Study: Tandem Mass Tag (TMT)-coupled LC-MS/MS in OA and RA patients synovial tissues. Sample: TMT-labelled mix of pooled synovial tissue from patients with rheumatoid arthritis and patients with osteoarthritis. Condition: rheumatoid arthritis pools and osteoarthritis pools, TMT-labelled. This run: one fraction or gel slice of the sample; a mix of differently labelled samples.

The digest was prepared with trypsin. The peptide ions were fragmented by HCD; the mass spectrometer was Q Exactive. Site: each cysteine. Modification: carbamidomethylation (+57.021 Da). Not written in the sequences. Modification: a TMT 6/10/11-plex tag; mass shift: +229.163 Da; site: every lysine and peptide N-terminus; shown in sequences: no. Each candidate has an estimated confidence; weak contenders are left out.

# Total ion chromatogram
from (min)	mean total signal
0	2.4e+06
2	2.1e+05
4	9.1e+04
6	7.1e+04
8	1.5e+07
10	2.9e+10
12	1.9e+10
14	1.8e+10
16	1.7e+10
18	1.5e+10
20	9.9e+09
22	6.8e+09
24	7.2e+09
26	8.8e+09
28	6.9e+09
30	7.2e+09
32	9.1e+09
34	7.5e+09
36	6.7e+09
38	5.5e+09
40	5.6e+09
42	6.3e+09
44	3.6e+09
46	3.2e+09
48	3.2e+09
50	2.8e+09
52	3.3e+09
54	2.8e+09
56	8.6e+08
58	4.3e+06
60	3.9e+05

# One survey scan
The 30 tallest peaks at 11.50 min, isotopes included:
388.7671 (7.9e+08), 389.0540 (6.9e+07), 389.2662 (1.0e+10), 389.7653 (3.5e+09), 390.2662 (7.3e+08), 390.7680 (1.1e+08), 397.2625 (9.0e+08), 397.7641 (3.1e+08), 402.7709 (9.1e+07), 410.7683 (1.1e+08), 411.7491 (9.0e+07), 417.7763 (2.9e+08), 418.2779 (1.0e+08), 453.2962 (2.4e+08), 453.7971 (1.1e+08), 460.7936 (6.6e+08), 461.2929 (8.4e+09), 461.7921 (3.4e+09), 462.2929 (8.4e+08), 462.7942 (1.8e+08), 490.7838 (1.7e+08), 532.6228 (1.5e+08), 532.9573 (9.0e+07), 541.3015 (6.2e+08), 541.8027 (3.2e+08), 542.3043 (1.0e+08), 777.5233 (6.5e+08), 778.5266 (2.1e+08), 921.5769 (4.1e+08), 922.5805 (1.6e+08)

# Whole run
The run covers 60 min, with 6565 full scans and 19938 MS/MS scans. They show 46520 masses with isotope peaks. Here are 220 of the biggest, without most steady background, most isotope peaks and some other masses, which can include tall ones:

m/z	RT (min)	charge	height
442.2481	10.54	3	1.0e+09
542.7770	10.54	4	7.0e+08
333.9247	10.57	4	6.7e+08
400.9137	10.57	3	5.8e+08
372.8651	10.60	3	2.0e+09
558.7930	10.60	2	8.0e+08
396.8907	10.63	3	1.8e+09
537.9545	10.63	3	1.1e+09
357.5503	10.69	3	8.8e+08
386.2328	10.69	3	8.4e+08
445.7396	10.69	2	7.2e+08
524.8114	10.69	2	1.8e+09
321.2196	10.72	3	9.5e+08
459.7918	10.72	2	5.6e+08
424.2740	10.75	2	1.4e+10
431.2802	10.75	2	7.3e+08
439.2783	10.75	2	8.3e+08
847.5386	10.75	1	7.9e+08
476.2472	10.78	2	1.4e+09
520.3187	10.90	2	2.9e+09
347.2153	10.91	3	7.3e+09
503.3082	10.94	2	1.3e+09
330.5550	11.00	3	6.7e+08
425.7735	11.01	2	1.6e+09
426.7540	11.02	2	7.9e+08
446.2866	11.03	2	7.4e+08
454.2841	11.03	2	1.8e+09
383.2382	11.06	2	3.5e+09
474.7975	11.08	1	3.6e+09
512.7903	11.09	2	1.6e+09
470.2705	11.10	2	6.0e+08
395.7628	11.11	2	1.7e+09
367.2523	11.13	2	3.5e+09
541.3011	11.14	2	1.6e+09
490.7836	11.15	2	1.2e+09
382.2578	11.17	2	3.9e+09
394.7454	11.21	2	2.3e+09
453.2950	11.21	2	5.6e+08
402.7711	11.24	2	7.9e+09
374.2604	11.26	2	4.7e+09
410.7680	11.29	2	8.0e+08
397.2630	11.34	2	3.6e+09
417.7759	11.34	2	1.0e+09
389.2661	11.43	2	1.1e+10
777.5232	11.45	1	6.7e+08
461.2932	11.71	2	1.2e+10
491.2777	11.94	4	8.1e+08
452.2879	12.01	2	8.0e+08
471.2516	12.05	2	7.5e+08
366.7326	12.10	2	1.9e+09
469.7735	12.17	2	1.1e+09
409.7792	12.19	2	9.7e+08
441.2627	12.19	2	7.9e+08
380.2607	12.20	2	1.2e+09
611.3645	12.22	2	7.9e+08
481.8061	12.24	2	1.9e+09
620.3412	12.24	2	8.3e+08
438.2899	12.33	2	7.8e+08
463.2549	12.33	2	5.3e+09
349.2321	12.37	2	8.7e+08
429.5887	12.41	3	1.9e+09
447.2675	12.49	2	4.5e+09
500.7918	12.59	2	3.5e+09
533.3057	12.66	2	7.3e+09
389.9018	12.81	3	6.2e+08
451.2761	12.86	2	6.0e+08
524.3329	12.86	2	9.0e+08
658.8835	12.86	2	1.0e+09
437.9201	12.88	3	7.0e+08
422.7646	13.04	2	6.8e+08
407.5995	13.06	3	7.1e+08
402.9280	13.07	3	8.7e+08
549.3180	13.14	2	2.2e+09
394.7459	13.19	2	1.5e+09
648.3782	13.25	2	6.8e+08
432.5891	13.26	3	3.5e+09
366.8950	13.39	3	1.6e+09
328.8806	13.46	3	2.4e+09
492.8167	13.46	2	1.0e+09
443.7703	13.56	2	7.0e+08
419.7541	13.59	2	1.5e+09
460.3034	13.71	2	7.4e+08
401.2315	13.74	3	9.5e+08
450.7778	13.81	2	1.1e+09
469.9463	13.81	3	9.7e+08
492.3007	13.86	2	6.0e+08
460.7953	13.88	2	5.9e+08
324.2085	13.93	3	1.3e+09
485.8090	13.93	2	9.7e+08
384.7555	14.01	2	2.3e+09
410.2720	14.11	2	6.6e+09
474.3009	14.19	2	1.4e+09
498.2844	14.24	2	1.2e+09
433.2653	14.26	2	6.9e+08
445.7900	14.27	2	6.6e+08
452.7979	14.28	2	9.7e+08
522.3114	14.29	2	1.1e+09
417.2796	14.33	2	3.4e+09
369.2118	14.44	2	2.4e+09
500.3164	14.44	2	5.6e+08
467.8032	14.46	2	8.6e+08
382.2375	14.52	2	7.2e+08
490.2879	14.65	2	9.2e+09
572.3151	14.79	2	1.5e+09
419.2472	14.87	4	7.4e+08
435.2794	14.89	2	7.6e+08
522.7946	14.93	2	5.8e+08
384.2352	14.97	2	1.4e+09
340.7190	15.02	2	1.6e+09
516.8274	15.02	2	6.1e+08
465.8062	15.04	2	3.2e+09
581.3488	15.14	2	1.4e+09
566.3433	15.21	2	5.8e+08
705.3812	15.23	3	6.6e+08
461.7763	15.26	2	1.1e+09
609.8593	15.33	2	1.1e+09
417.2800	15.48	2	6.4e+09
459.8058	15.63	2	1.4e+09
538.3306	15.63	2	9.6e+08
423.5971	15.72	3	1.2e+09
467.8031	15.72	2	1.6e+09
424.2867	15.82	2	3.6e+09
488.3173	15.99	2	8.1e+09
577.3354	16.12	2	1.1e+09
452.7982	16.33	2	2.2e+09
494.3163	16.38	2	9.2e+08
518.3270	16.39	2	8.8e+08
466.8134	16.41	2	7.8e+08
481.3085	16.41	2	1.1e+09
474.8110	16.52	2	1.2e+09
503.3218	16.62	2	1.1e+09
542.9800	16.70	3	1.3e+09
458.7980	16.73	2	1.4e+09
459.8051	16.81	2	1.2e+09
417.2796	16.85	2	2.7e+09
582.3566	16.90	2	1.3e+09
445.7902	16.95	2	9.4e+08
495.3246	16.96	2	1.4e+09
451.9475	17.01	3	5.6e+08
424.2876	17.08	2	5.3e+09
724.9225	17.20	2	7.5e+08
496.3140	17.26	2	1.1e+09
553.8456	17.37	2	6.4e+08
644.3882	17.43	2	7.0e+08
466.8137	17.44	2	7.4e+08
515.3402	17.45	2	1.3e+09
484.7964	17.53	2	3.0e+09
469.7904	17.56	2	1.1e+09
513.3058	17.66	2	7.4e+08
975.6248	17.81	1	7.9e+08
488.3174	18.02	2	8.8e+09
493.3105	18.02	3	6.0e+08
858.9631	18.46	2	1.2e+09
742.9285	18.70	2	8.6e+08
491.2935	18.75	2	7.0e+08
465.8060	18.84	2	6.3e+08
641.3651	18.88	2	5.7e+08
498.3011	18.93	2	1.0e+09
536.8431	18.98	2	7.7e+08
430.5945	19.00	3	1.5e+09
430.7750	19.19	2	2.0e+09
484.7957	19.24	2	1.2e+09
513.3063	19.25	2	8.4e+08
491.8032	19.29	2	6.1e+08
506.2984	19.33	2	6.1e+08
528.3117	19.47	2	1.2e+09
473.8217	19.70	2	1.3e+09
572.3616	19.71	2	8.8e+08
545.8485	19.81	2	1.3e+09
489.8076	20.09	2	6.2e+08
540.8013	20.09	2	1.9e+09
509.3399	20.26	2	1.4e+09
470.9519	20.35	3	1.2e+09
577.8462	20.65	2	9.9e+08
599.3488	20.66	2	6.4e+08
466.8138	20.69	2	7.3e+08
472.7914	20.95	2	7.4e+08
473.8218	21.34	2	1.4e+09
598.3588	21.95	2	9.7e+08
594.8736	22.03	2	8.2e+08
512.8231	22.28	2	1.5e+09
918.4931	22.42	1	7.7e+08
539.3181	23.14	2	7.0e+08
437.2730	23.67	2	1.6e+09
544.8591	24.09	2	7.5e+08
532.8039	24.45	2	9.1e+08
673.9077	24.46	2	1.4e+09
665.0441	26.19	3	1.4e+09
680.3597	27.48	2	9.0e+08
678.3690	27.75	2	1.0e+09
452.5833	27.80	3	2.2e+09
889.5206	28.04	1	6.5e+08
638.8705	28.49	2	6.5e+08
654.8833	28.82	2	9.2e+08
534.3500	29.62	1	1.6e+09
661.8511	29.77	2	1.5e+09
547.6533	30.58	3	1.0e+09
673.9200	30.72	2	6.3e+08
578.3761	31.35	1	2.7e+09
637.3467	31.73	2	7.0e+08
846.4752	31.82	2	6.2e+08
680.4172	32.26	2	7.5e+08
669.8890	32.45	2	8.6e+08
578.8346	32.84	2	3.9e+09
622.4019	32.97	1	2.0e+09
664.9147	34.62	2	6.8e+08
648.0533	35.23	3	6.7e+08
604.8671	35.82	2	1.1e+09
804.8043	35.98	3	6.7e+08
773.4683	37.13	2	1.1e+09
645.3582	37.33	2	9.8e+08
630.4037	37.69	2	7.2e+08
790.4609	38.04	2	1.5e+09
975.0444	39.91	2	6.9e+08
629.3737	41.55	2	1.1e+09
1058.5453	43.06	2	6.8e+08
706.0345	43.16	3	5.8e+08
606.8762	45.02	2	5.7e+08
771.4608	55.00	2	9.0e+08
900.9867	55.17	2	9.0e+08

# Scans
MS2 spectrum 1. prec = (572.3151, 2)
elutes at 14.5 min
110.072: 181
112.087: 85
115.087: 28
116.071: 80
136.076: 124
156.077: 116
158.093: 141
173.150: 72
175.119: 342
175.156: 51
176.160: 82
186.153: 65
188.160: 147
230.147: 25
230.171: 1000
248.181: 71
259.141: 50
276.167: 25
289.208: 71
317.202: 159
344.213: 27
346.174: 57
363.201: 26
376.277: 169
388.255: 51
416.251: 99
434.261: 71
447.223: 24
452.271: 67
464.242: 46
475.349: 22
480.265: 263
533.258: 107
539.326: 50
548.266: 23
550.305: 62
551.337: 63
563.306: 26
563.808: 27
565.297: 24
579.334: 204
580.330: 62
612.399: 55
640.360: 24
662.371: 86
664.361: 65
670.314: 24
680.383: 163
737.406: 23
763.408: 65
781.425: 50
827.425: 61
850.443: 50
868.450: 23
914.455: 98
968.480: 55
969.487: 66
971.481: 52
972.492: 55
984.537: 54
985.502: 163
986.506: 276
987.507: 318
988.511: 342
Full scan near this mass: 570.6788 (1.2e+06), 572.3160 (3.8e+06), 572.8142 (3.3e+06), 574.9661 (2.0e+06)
Hits: {"SYVTTSTR": 0.99}
What each peak is:
ion	m/z
y1+	175.119
y2+	276.167
y3+	363.201
y4+	464.242
y5+	565.297
y6+	664.361
y7+	827.425
b1+	317.202
b2+	480.265
b3+	579.334
b4+	680.383
b5+	781.425
b6+	868.450
y1-NH3+	158.093
y2-NH3+	259.141
y3-NH3+	346.174
y4-NH3+	447.223
y5-NH3+	548.266
b4-H2O+	662.371
b5-H2O+	763.408
b6-H2O+	850.443
a1+	289.208
a2+	452.271
a3+	551.337
prec-H2O++	563.306
prec-NH3++	563.808
Imm-R-NH3	112.087
Imm-Y	136.076
intact tag	230.171

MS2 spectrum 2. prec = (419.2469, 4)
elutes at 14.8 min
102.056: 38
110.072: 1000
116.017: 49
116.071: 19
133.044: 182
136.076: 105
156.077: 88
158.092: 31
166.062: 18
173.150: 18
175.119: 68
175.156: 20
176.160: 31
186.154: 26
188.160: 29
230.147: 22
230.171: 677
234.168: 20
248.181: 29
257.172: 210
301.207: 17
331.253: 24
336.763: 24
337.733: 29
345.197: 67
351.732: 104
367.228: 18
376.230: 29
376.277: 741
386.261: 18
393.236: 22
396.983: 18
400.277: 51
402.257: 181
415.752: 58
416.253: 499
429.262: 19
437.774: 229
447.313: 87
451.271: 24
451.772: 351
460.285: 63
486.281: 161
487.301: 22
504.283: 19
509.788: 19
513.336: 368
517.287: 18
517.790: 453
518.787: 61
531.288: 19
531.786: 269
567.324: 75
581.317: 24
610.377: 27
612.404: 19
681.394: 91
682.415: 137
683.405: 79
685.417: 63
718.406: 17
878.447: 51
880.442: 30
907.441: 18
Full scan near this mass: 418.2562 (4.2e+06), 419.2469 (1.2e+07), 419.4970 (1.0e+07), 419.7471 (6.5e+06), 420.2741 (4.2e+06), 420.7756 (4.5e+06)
Hits: {"DKEACVHK": 0.99}
What each peak is:
ion	m/z
y1+	376.277
y2+	513.336
y2++	257.172
y3+	612.404
b1+	345.197
b2++	351.732
b3++	416.253
b4++	451.772
b5++	531.786
b6++	581.317
Imm-E	102.056
Imm-H	110.072
Imm-C(cam)	133.044
intact tag	230.171

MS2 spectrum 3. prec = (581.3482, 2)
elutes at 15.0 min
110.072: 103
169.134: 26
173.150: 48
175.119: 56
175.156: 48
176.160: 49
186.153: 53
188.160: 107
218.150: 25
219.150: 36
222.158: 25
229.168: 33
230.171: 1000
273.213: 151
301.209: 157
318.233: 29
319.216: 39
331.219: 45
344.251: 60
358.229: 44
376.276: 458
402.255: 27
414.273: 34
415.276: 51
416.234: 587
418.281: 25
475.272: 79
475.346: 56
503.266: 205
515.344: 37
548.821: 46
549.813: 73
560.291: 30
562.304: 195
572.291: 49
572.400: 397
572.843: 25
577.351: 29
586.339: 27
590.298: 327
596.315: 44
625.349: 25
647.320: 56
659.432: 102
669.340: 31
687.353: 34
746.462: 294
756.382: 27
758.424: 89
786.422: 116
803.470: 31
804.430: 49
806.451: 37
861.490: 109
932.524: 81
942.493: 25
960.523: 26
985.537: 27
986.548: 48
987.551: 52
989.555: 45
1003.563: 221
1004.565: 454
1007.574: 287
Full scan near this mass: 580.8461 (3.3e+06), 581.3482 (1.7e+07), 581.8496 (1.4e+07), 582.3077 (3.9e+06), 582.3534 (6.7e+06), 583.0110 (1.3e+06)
Hits: {"ADSSPVK": 0.99}
What each peak is:
ion	m/z
y1+	376.276
y2+	475.346
y3+	572.400
y4+	659.432
y5+	746.462
y6+	861.490
b1+	301.209
b2+	416.234
b3+	503.266
b4+	590.298
b5+	687.353
b6+	786.422
b4-H2O+	572.291
b5-H2O+	669.340
a1+	273.213
a3+	475.272
a4+	562.304
a6+	758.424
intact tag	230.171

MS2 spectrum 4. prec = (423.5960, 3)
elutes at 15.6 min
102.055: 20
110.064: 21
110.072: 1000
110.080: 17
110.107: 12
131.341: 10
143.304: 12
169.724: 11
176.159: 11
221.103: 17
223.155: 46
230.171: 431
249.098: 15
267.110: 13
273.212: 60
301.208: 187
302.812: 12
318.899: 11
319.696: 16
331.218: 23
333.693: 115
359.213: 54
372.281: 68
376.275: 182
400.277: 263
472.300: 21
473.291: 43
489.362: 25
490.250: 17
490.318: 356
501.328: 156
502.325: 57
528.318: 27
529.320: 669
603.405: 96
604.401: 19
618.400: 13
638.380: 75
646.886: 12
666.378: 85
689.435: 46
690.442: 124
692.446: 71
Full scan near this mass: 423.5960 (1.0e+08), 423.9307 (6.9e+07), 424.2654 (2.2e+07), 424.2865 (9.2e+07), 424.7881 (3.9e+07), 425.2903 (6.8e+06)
Hits: {"AVEHINK": 0.99}
What each peak is:
ion	m/z
y1+	376.275
y2+	490.318
y3+	603.405
b1+	301.208
b2+	400.277
b3+	529.320
b4+	666.378
b4++	333.693
y2-NH3+	473.291
a1+	273.212
a2+	372.281
a3+	501.328
a4+	638.380
internal-EH-H2O	249.098
internal-EH	267.110
Imm-E	102.055
Imm-H	110.072
intact tag	230.171

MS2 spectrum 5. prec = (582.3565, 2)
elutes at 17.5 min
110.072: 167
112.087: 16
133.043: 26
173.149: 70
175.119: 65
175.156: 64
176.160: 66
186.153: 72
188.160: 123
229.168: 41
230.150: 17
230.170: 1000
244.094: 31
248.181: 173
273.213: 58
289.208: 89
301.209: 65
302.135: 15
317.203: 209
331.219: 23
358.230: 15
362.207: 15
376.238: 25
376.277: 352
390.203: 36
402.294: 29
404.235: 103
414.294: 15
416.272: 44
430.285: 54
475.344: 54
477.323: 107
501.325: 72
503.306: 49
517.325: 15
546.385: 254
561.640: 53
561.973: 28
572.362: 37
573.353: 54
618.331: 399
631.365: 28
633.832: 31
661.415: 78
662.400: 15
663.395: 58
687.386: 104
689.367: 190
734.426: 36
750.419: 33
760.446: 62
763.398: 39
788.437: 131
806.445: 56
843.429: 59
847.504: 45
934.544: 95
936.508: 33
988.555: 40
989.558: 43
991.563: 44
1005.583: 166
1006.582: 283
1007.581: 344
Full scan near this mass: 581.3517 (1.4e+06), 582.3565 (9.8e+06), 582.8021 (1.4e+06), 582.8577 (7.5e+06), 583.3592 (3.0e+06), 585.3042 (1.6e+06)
Hits: {"SLAADTK": 0.85}
What each peak is:
ion	m/z
y1+	376.277
y2+	477.323
y4+	663.395
y5+	734.426
y6+	847.504
b1+	317.203
b2+	430.285
b3+	501.325
b4+	572.362
b5+	687.386
b6+	788.437
a1+	289.208
a2+	402.294
a6+	760.446
prec-H2O++	573.353
intact tag	230.170
Probably mixed in: SSVDAVK (2+, m/z 582.36): b2+ 404.235, y2+ 475.344, b3+ 503.306, y3+ 546.385, b4+ 618.331, b5+ 689.367

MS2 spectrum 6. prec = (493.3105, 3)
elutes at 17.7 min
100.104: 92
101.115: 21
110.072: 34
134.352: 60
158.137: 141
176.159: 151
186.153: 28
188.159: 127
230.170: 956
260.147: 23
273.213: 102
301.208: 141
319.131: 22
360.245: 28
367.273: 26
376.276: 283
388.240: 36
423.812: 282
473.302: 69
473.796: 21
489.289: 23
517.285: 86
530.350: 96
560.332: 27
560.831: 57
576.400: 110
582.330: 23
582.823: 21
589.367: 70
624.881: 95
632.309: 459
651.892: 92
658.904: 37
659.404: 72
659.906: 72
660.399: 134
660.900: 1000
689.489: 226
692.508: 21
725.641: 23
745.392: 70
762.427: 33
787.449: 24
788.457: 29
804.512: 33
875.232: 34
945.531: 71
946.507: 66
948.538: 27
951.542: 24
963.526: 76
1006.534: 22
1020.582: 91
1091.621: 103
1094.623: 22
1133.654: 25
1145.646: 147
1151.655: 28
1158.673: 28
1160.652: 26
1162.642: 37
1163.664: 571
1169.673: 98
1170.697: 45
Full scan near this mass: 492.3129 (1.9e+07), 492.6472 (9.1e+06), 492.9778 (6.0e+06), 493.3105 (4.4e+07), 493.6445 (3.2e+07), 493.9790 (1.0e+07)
Hits: {"ASEDLKK": 0.99}
What each peak is:
ion	m/z
y1+	376.276
y2++	367.273
y3++	423.812
y6++	589.367
b1+	301.208
b2+	388.240
b3+	517.285
b4+	632.309
b5+	745.392
a1+	273.213
a2+	360.245
a3+	489.289
intact tag	230.170

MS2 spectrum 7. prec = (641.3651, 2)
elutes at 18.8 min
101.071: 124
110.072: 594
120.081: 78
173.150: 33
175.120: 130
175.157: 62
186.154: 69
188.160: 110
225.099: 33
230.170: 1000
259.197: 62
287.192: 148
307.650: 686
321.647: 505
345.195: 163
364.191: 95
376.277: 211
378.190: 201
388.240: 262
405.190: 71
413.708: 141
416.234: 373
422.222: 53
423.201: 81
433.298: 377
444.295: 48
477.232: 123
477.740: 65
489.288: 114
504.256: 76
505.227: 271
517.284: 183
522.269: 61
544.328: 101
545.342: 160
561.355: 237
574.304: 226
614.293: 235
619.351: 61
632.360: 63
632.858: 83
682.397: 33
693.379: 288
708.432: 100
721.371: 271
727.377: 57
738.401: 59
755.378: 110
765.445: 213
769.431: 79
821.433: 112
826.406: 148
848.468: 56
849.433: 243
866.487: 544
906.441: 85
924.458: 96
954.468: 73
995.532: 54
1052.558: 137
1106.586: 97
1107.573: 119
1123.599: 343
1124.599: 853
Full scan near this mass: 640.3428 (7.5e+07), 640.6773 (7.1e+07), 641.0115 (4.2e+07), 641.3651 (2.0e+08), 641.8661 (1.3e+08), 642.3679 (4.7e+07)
Hits: {"GETGFQGK": 0.99}
What each peak is:
ion	m/z
y1+	376.277
y2+	433.298
y3+	561.355
y4+	708.432
y5+	765.445
y6+	866.487
y7+	995.532
b1+	287.192
b2+	416.234
b3+	517.284
b4+	574.304
b5+	721.371
b6+	849.433
b7+	906.441
y3-NH3+	544.328
a1+	259.197
a2+	388.240
a3+	489.288
a5+	693.379
a6+	821.433
prec-H2O++	632.360
prec-NH3++	632.858
Imm-Q	101.071
Imm-F	120.081
intact tag	230.170
Probably mixed in: DCHLAQVPSHTVVAR (3+, m/z 640.34): y1+ 175.120, y4+ 444.295, b2+ 505.227, y5+ 545.342, y6+ 682.397, y7+ 769.431, b5+ 826.406, b6+ 954.468

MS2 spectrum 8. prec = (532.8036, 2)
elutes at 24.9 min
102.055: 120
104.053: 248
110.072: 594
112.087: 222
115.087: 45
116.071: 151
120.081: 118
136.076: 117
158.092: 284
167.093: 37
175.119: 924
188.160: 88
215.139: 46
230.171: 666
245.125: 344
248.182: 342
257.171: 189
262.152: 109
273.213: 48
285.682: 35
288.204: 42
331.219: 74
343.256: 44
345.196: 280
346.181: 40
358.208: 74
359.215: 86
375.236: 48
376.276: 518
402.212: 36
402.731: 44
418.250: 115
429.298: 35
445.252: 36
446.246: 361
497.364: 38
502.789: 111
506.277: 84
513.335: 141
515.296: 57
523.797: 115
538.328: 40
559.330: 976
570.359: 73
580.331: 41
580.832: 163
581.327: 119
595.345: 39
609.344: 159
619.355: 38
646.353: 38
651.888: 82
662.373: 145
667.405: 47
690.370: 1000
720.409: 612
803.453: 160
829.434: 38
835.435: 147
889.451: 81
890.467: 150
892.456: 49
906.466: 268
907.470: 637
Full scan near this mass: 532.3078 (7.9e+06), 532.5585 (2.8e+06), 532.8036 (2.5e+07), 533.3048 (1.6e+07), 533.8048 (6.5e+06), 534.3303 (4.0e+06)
Hits: {"DTLMISR": 0.99}
What each peak is:
ion	m/z
y1+	175.119
y2+	262.152
y3+	375.236
y4+	506.277
y5+	619.355
y6+	720.409
b1+	345.196
b2+	446.246
b3+	559.330
b4+	690.370
b5+	803.453
y1-NH3+	158.092
y2-NH3+	245.125
y3-NH3+	358.208
a2+	418.250
a4+	662.373
prec-H2O++	523.797
internal-TL	215.139
internal-TLM	346.181
internal-LMIS	445.252
Imm-M	104.053
Imm-R-NH3	112.087
intact tag	230.171

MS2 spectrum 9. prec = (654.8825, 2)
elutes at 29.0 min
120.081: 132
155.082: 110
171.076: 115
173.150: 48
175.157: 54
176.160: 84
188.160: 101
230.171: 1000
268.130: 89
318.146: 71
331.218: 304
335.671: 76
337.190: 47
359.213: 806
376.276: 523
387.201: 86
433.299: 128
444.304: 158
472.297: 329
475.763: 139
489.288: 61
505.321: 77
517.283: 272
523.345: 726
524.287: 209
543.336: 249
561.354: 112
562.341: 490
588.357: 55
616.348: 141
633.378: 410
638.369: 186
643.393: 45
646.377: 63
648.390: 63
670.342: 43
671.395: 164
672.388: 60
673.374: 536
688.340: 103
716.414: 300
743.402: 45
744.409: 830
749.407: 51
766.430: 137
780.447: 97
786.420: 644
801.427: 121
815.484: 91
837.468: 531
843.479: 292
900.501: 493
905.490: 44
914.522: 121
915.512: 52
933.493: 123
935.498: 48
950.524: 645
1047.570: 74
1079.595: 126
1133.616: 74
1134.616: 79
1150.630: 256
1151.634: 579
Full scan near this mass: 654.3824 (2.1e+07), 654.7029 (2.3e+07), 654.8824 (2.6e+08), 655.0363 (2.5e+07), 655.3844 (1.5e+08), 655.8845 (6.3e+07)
Hits: {"EIAQDFK": 0.99}
What each peak is:
ion	m/z
y1+	376.276
y2+	523.345
y3+	638.369
y4+	766.430
y5+	837.468
b1+	359.213
b2+	472.297
b3+	543.336
b4+	671.395
b5+	786.420
b6+	933.493
y4-NH3+	749.407
a1+	331.218
a2+	444.304
a6+	905.490
Imm-F	120.081
intact tag	230.171

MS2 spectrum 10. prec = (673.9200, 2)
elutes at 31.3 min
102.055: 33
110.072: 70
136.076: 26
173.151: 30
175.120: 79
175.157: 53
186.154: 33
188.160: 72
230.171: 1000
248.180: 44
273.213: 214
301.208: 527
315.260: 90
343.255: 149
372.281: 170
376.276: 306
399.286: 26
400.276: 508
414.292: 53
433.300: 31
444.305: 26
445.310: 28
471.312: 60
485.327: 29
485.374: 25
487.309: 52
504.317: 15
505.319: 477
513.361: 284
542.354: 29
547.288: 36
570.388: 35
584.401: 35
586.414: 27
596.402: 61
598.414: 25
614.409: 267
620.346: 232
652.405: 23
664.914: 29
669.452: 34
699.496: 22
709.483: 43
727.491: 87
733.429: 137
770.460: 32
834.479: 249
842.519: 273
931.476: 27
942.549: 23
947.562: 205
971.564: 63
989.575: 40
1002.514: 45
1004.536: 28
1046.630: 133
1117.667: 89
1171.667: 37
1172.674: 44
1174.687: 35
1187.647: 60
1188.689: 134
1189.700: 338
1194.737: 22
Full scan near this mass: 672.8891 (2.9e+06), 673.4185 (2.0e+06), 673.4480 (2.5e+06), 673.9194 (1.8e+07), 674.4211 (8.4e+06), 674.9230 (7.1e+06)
Hits: {"AVLTIDEK": 0.99}
What each peak is:
ion	m/z
y1+	376.276
y2+	505.319
y3+	620.346
y4+	733.429
y5+	834.479
y6+	947.562
y7+	1046.630
b1+	301.208
b2+	400.276
b3+	513.361
b4+	614.409
b5+	727.491
b6+	842.519
b7+	971.564
y2-H2O+	487.309
b4-H2O+	596.402
b5-H2O+	709.483
a1+	273.213
a2+	372.281
a4+	586.414
a5+	699.496
prec-H2O++	664.914
Imm-E	102.055
intact tag	230.171

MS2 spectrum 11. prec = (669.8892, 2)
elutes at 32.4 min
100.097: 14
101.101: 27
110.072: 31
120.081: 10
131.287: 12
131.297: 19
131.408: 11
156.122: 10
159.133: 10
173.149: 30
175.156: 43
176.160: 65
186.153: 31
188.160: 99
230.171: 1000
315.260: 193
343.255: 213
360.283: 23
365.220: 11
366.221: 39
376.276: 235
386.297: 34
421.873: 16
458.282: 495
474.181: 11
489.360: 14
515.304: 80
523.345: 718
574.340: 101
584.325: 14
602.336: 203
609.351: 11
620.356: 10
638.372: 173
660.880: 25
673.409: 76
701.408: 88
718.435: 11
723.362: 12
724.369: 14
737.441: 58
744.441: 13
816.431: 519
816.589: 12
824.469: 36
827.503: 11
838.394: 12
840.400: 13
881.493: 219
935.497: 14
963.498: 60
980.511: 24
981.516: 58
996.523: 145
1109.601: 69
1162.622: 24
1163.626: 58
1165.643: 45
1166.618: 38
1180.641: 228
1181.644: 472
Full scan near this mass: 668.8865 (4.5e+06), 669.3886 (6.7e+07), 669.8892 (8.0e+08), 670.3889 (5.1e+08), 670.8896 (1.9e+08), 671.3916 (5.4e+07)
Hits: {"LDGSVDFK": 0.99}
What each peak is:
ion	m/z
y1+	376.276
y2+	523.345
y3+	638.372
y4+	737.441
y5+	824.469
y6+	881.493
y7+	996.523
b1+	343.255
b2+	458.282
b3+	515.304
b4+	602.336
b5+	701.408
b6+	816.431
b7+	963.498
y3-H2O+	620.356
b4-H2O+	584.325
a1+	315.260
a4+	574.340
a5+	673.409
prec-H2O++	660.880
Imm-F	120.081
intact tag	230.171

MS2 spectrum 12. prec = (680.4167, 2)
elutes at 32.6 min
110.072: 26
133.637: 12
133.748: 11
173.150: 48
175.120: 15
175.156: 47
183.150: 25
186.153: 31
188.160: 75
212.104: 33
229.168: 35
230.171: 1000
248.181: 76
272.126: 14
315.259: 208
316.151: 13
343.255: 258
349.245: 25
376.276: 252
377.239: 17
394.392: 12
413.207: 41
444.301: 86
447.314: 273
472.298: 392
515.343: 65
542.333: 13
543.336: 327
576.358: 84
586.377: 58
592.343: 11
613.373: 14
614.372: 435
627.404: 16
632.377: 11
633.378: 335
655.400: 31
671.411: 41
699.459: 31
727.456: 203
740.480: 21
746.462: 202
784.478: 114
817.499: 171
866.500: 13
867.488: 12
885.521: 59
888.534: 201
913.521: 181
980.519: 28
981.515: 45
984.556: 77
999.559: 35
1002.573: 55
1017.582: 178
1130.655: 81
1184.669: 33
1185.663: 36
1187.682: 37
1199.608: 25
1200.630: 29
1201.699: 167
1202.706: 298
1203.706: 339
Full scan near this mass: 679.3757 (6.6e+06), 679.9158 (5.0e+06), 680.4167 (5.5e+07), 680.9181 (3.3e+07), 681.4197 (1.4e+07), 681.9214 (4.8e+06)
Hits: {"LEAALGEAK": 0.99}
What each peak is:
ion	m/z
y1+	376.276
y2+	447.314
y3+	576.358
y4+	633.378
y5+	746.462
y6+	817.499
y7+	888.534
y8+	1017.582
b1+	343.255
b2+	472.298
b3+	543.336
b4+	614.372
b5+	727.456
b6+	784.478
b7+	913.521
b8+	984.556
a1+	315.259
a2+	444.301
a3+	515.343
a4+	586.377
a5+	699.459
a7+	885.521
prec-H2O++	671.411
internal-EAA	272.126
intact tag	230.171

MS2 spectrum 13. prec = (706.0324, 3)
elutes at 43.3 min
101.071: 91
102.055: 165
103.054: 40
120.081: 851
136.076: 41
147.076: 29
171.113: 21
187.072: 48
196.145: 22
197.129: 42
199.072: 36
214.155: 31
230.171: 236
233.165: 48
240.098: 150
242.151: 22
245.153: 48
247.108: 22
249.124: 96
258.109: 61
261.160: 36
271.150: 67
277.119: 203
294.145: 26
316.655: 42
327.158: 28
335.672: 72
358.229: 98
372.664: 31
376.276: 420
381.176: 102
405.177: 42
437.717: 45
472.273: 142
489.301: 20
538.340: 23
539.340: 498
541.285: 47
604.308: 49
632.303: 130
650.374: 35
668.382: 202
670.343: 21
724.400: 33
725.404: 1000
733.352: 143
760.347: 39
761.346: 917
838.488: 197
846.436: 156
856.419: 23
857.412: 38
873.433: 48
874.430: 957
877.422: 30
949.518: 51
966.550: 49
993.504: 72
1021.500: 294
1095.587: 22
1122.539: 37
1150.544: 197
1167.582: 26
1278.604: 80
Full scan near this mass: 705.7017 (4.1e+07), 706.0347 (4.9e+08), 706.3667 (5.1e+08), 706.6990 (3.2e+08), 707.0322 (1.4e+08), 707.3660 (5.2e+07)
Hits: {"QNCELFEQLGEYK": 0.99}
What each peak is:
ion	m/z
y1+	376.276
y2+	539.340
y3+	668.382
y4+	725.404
y5+	838.488
y6+	966.550
y7+	1095.587
b1+	358.229
b2+	472.273
b3+	632.303
b4+	761.346
b5+	874.430
b6+	1021.500
b7+	1150.544
b8+	1278.604
y3-H2O+	650.374
y6-NH3+	949.518
b5-H2O+	856.419
b5-NH3+	857.412
a3+	604.308
a4+	733.352
a5+	846.436
a6+	993.504
a7+	1122.539
internal-LG	171.113
internal-GE	187.072
internal-QL-CO	214.155
internal-LF-CO	233.165
internal-EQ-H2O	240.098
internal-QL	242.151
internal-FE-CO	249.124
internal-EQ	258.109
internal-LF	261.160
internal-FE	277.119
internal-FEQ	405.177
Imm-Q	101.071
Imm-E	102.055
Imm-F	120.081
Imm-Y	136.076
intact tag	230.171

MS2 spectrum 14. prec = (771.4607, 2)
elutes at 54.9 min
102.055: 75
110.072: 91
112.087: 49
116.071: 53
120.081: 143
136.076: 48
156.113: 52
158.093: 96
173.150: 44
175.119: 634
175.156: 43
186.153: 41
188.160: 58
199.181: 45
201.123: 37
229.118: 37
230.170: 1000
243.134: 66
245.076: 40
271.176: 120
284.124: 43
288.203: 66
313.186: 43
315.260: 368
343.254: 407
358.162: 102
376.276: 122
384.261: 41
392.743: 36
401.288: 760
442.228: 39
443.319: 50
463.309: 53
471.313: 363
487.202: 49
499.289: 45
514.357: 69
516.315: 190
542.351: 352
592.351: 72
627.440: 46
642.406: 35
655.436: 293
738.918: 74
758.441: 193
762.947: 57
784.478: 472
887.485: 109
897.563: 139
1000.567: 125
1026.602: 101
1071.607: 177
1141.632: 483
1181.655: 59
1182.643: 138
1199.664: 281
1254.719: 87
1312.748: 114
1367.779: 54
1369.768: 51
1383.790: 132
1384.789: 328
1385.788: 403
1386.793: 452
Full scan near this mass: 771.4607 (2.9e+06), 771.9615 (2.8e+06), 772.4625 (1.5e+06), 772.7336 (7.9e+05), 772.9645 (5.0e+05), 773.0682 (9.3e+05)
Hits: {"IQAIELEDLLR": 0.99}
What each peak is:
ion	m/z
y1+	175.119
y2+	288.203
y3+	401.288
y4+	516.315
y6+	758.441
y7+	887.485
y8+	1000.567
y9+	1071.607
y10+	1199.664
b1+	343.254
b2+	471.313
b3+	542.351
b4+	655.436
b5+	784.478
b6+	897.563
b7+	1026.602
b8+	1141.632
b9+	1254.719
y1-NH3+	158.093
y2-NH3+	271.176
y3-NH3+	384.261
y4-NH3+	499.289
y10-H2O+	1181.655
y10-NH3+	1182.643
a1+	315.260
a2+	443.319
a3+	514.357
a4+	627.440
prec-NH3++	762.947
internal-DL-CO	201.123
internal-DL	229.118
internal-IE	243.134
internal-ED	245.076
internal-QAI	313.186
internal-LED	358.162
internal-QAIE	442.228
internal-ELED	487.202
Imm-E	102.055
Imm-R-NH3	112.087
intact tag	230.170

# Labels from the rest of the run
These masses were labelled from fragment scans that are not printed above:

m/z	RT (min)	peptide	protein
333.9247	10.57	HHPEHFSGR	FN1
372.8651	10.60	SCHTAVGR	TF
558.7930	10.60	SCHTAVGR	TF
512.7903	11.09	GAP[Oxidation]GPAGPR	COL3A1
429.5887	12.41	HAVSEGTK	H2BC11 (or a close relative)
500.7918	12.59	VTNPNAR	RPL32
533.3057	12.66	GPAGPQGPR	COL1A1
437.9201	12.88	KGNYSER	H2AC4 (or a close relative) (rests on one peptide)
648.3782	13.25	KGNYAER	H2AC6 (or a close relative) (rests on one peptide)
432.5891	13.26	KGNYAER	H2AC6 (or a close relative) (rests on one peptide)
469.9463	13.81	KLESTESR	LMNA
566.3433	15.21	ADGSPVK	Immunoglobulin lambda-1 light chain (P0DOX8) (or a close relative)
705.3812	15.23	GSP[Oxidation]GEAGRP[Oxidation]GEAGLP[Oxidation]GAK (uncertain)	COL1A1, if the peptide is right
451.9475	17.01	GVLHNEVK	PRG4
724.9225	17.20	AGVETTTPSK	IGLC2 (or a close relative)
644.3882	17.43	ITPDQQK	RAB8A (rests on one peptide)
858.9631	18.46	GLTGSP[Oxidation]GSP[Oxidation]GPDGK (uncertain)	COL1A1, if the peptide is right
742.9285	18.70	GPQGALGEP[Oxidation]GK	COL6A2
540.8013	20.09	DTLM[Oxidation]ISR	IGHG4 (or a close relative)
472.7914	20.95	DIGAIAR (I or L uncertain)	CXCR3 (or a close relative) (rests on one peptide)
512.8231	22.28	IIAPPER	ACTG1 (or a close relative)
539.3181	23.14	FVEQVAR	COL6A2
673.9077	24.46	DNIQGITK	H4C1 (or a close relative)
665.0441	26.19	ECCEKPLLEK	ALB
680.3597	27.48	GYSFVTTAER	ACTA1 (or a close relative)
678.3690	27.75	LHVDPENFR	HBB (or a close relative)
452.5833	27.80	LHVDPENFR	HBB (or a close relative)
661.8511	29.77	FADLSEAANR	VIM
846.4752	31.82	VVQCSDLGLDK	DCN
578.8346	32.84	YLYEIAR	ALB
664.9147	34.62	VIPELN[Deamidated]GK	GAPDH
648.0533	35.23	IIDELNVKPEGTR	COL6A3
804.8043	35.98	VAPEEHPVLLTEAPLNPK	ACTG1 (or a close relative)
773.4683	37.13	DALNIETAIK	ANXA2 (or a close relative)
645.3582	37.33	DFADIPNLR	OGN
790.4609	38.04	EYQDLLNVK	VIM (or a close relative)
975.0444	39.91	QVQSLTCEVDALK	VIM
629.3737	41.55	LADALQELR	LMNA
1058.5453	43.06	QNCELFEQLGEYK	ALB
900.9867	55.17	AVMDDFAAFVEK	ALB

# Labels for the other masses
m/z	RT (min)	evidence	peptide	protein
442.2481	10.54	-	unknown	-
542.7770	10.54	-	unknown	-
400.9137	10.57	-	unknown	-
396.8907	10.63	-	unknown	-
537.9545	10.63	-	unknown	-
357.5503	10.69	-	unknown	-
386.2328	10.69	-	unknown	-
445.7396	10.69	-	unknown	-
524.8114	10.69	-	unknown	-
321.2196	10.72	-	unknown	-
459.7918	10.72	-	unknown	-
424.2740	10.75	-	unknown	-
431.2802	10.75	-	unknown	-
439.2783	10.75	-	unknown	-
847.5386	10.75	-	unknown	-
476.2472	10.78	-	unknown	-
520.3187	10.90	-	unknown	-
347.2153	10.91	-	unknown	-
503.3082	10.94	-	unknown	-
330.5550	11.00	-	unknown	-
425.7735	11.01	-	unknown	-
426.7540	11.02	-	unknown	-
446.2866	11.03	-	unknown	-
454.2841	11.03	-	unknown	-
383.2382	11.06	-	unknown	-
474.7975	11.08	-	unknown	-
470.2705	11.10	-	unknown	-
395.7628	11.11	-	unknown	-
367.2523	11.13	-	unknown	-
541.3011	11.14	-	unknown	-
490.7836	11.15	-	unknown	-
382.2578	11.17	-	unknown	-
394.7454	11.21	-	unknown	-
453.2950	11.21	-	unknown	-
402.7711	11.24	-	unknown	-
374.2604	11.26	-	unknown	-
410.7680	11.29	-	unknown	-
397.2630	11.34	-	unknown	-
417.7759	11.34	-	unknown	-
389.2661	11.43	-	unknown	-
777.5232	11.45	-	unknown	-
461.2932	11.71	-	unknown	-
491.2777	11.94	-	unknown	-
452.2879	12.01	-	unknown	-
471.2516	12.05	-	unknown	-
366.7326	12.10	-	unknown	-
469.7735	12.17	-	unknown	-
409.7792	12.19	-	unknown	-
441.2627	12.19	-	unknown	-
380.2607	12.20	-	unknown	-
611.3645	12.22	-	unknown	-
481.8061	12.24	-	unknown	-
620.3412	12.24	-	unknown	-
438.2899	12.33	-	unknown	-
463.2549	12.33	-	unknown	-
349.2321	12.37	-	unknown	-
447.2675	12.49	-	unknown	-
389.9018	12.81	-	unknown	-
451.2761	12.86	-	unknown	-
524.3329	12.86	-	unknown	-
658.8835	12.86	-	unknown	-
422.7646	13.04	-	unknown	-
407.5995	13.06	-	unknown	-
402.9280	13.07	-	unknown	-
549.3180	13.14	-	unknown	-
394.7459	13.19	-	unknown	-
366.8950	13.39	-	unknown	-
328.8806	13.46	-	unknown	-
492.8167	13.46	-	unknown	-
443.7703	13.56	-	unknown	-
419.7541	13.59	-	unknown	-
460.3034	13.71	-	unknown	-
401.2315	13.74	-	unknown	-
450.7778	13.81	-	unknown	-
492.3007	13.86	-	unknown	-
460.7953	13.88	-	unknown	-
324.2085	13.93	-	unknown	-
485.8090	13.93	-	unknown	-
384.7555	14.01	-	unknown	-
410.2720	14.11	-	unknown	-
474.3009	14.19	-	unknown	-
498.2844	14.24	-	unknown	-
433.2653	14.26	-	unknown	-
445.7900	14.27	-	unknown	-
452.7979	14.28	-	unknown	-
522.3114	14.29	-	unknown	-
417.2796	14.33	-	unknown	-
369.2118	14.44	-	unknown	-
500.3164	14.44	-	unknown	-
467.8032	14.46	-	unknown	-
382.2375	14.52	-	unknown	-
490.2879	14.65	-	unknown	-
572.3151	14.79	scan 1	SYVTTSTR	VIM
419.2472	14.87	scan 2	DKEACVHK	TF
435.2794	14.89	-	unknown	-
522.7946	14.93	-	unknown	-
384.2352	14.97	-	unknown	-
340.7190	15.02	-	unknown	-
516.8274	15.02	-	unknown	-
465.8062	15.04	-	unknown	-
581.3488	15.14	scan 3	ADSSPVK	IGLC2 (or a close relative)
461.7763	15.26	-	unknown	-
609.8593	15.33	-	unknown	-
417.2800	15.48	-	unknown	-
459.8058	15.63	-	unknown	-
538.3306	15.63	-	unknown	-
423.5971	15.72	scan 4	AVEHINK	ENO1
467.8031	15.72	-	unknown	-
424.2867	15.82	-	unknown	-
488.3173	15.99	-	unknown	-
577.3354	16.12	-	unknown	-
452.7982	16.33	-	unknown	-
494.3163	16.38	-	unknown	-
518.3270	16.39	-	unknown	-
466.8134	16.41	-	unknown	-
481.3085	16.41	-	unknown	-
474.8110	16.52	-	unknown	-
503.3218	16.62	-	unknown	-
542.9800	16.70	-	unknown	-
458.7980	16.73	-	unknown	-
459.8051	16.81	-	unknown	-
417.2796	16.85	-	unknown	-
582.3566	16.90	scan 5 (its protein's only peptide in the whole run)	SLAADTK	MAGED2 (rests on one peptide)
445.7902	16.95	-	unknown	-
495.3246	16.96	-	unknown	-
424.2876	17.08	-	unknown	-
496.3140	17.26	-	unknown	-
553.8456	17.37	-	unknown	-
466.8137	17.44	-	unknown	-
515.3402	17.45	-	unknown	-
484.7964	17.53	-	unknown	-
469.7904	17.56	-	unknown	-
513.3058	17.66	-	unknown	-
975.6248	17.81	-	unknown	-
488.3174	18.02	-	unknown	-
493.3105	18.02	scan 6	ASEDLKK	MB
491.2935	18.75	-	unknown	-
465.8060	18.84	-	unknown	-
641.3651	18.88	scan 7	GETGFQGK	COL5A1 (or a close relative)
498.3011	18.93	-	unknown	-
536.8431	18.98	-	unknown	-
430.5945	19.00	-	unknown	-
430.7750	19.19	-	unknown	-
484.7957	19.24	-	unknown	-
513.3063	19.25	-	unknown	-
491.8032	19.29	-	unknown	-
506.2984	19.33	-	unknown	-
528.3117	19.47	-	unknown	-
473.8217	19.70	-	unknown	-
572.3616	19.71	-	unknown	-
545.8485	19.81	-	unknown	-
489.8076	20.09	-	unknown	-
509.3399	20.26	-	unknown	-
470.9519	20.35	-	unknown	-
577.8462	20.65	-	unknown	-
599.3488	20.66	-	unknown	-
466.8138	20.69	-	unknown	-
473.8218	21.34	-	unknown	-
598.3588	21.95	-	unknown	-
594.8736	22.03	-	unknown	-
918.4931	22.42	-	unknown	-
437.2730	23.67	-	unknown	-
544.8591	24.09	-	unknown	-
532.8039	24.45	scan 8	DTLMISR	IGHG4 (or a close relative)
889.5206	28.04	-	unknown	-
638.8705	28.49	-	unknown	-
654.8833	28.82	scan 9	EIAQDFK	H3C1 (or a close relative)
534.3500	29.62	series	likely an ethoxylated polymer, one of a series 44.026 Da apart in neutral mass	-
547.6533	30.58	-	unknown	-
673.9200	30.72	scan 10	AVLTIDEK	SERPINA1 (or a close relative)
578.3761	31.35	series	likely an ethoxylated polymer, one of a series 44.026 Da apart in neutral mass	-
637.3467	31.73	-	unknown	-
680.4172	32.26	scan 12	LEAALGEAK	LMNA
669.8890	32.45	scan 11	LDGSVDFK	FGG
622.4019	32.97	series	likely an ethoxylated polymer, one of a series 44.026 Da apart in neutral mass	-
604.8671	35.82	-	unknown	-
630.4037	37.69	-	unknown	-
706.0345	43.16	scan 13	QNCELFEQLGEYK	ALB
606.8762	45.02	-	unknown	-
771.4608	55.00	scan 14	IQAIELEDLLR	BGN

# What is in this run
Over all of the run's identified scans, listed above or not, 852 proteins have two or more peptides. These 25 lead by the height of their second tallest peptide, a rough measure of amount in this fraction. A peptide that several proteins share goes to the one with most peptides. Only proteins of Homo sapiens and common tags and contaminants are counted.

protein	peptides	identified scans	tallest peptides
Albumin (ALB, P02768)	56	182	3.9e+09 2.5e+09 1.9e+09
Vimentin (VIM, P08670)	27	77	1.5e+09 1.5e+09 1.5e+09
Collagen alpha-1(I) chain (COL1A1, P02452)	20	36	7.3e+09 1.2e+09 9.4e+08
Prelamin-A/C (LMNA, P02545)	14	29	1.1e+09 9.7e+08 7.5e+08
Histone H3.1 (H3C1, P68431) (or a close relative)	3	5	1.1e+09 9.2e+08 5.3e+06
Immunoglobulin lambda constant 2 (IGLC2, P0DOY2) (or a close relative)	2	5	1.4e+09 7.5e+08
Serotransferrin (TF, P02787)	21	42	2.0e+09 7.4e+08 5.9e+08
Collagen alpha-2(VI) chain (COL6A2, P12110)	11	21	8.6e+08 7.0e+08 1.5e+08
Actin, cytoplasmic 2 (ACTG1, P63261) (or a close relative)	20	51	1.5e+09 6.7e+08 2.3e+08
Collagen alpha-3(VI) chain (COL6A3, P12111)	70	142	6.7e+08 6.0e+08 4.5e+08
Fibronectin (FN1, P02751)	46	88	6.7e+08 5.0e+08 4.2e+08
Histone H4 (H4C1, P62805)	6	14	1.4e+09 4.4e+08 8.8e+06
Collagen alpha-1(III) chain (COL3A1, P02461)	28	39	1.6e+09 3.4e+08 1.5e+08
Annexin A2 (ANXA2, P07355)	16	30	1.1e+09 3.3e+08 2.4e+08
Decorin (DCN, P07585)	8	25	6.2e+08 3.1e+08 2.2e+08
Glyceraldehyde-3-phosphate dehydrogenase (GAPDH, P04406)	10	16	6.8e+08 3.1e+08 3.1e+07
Transforming growth factor-beta-induced protein ig-h3 (TGFBI, Q15582)	10	16	3.3e+08 2.9e+08 2.7e+08
Hemoglobin subunit alpha (HBA1, P69905)	12	18	4.4e+08 2.8e+08 2.5e+08
Histone H2B type 1-J (H2BC11, P06899) (or a close relative)	5	7	1.9e+09 2.7e+08 1.2e+08
Alpha-1-acid glycoprotein 1 (ORM1, P02763)	10	25	5.2e+08 2.6e+08 2.0e+08
Hemoglobin subunit beta (HBB, P68871)	10	24	2.2e+09 2.6e+08 2.6e+08
Immunoglobulin lambda-1 light chain (P0DOX8) (or a close relative)	3	4	5.8e+08 2.6e+08 2.7e+07
Immunoglobulin gamma-1 heavy chain (P0DOX5) (or a close relative)	3	10	3.3e+08 2.5e+08 2.9e+06
Myoglobin (MB, P02144)	5	9	6.0e+08 2.5e+08 1.9e+08
Myosin-1 (MYH1, P12882)	49	83	4.4e+08 2.4e+08 1.9e+08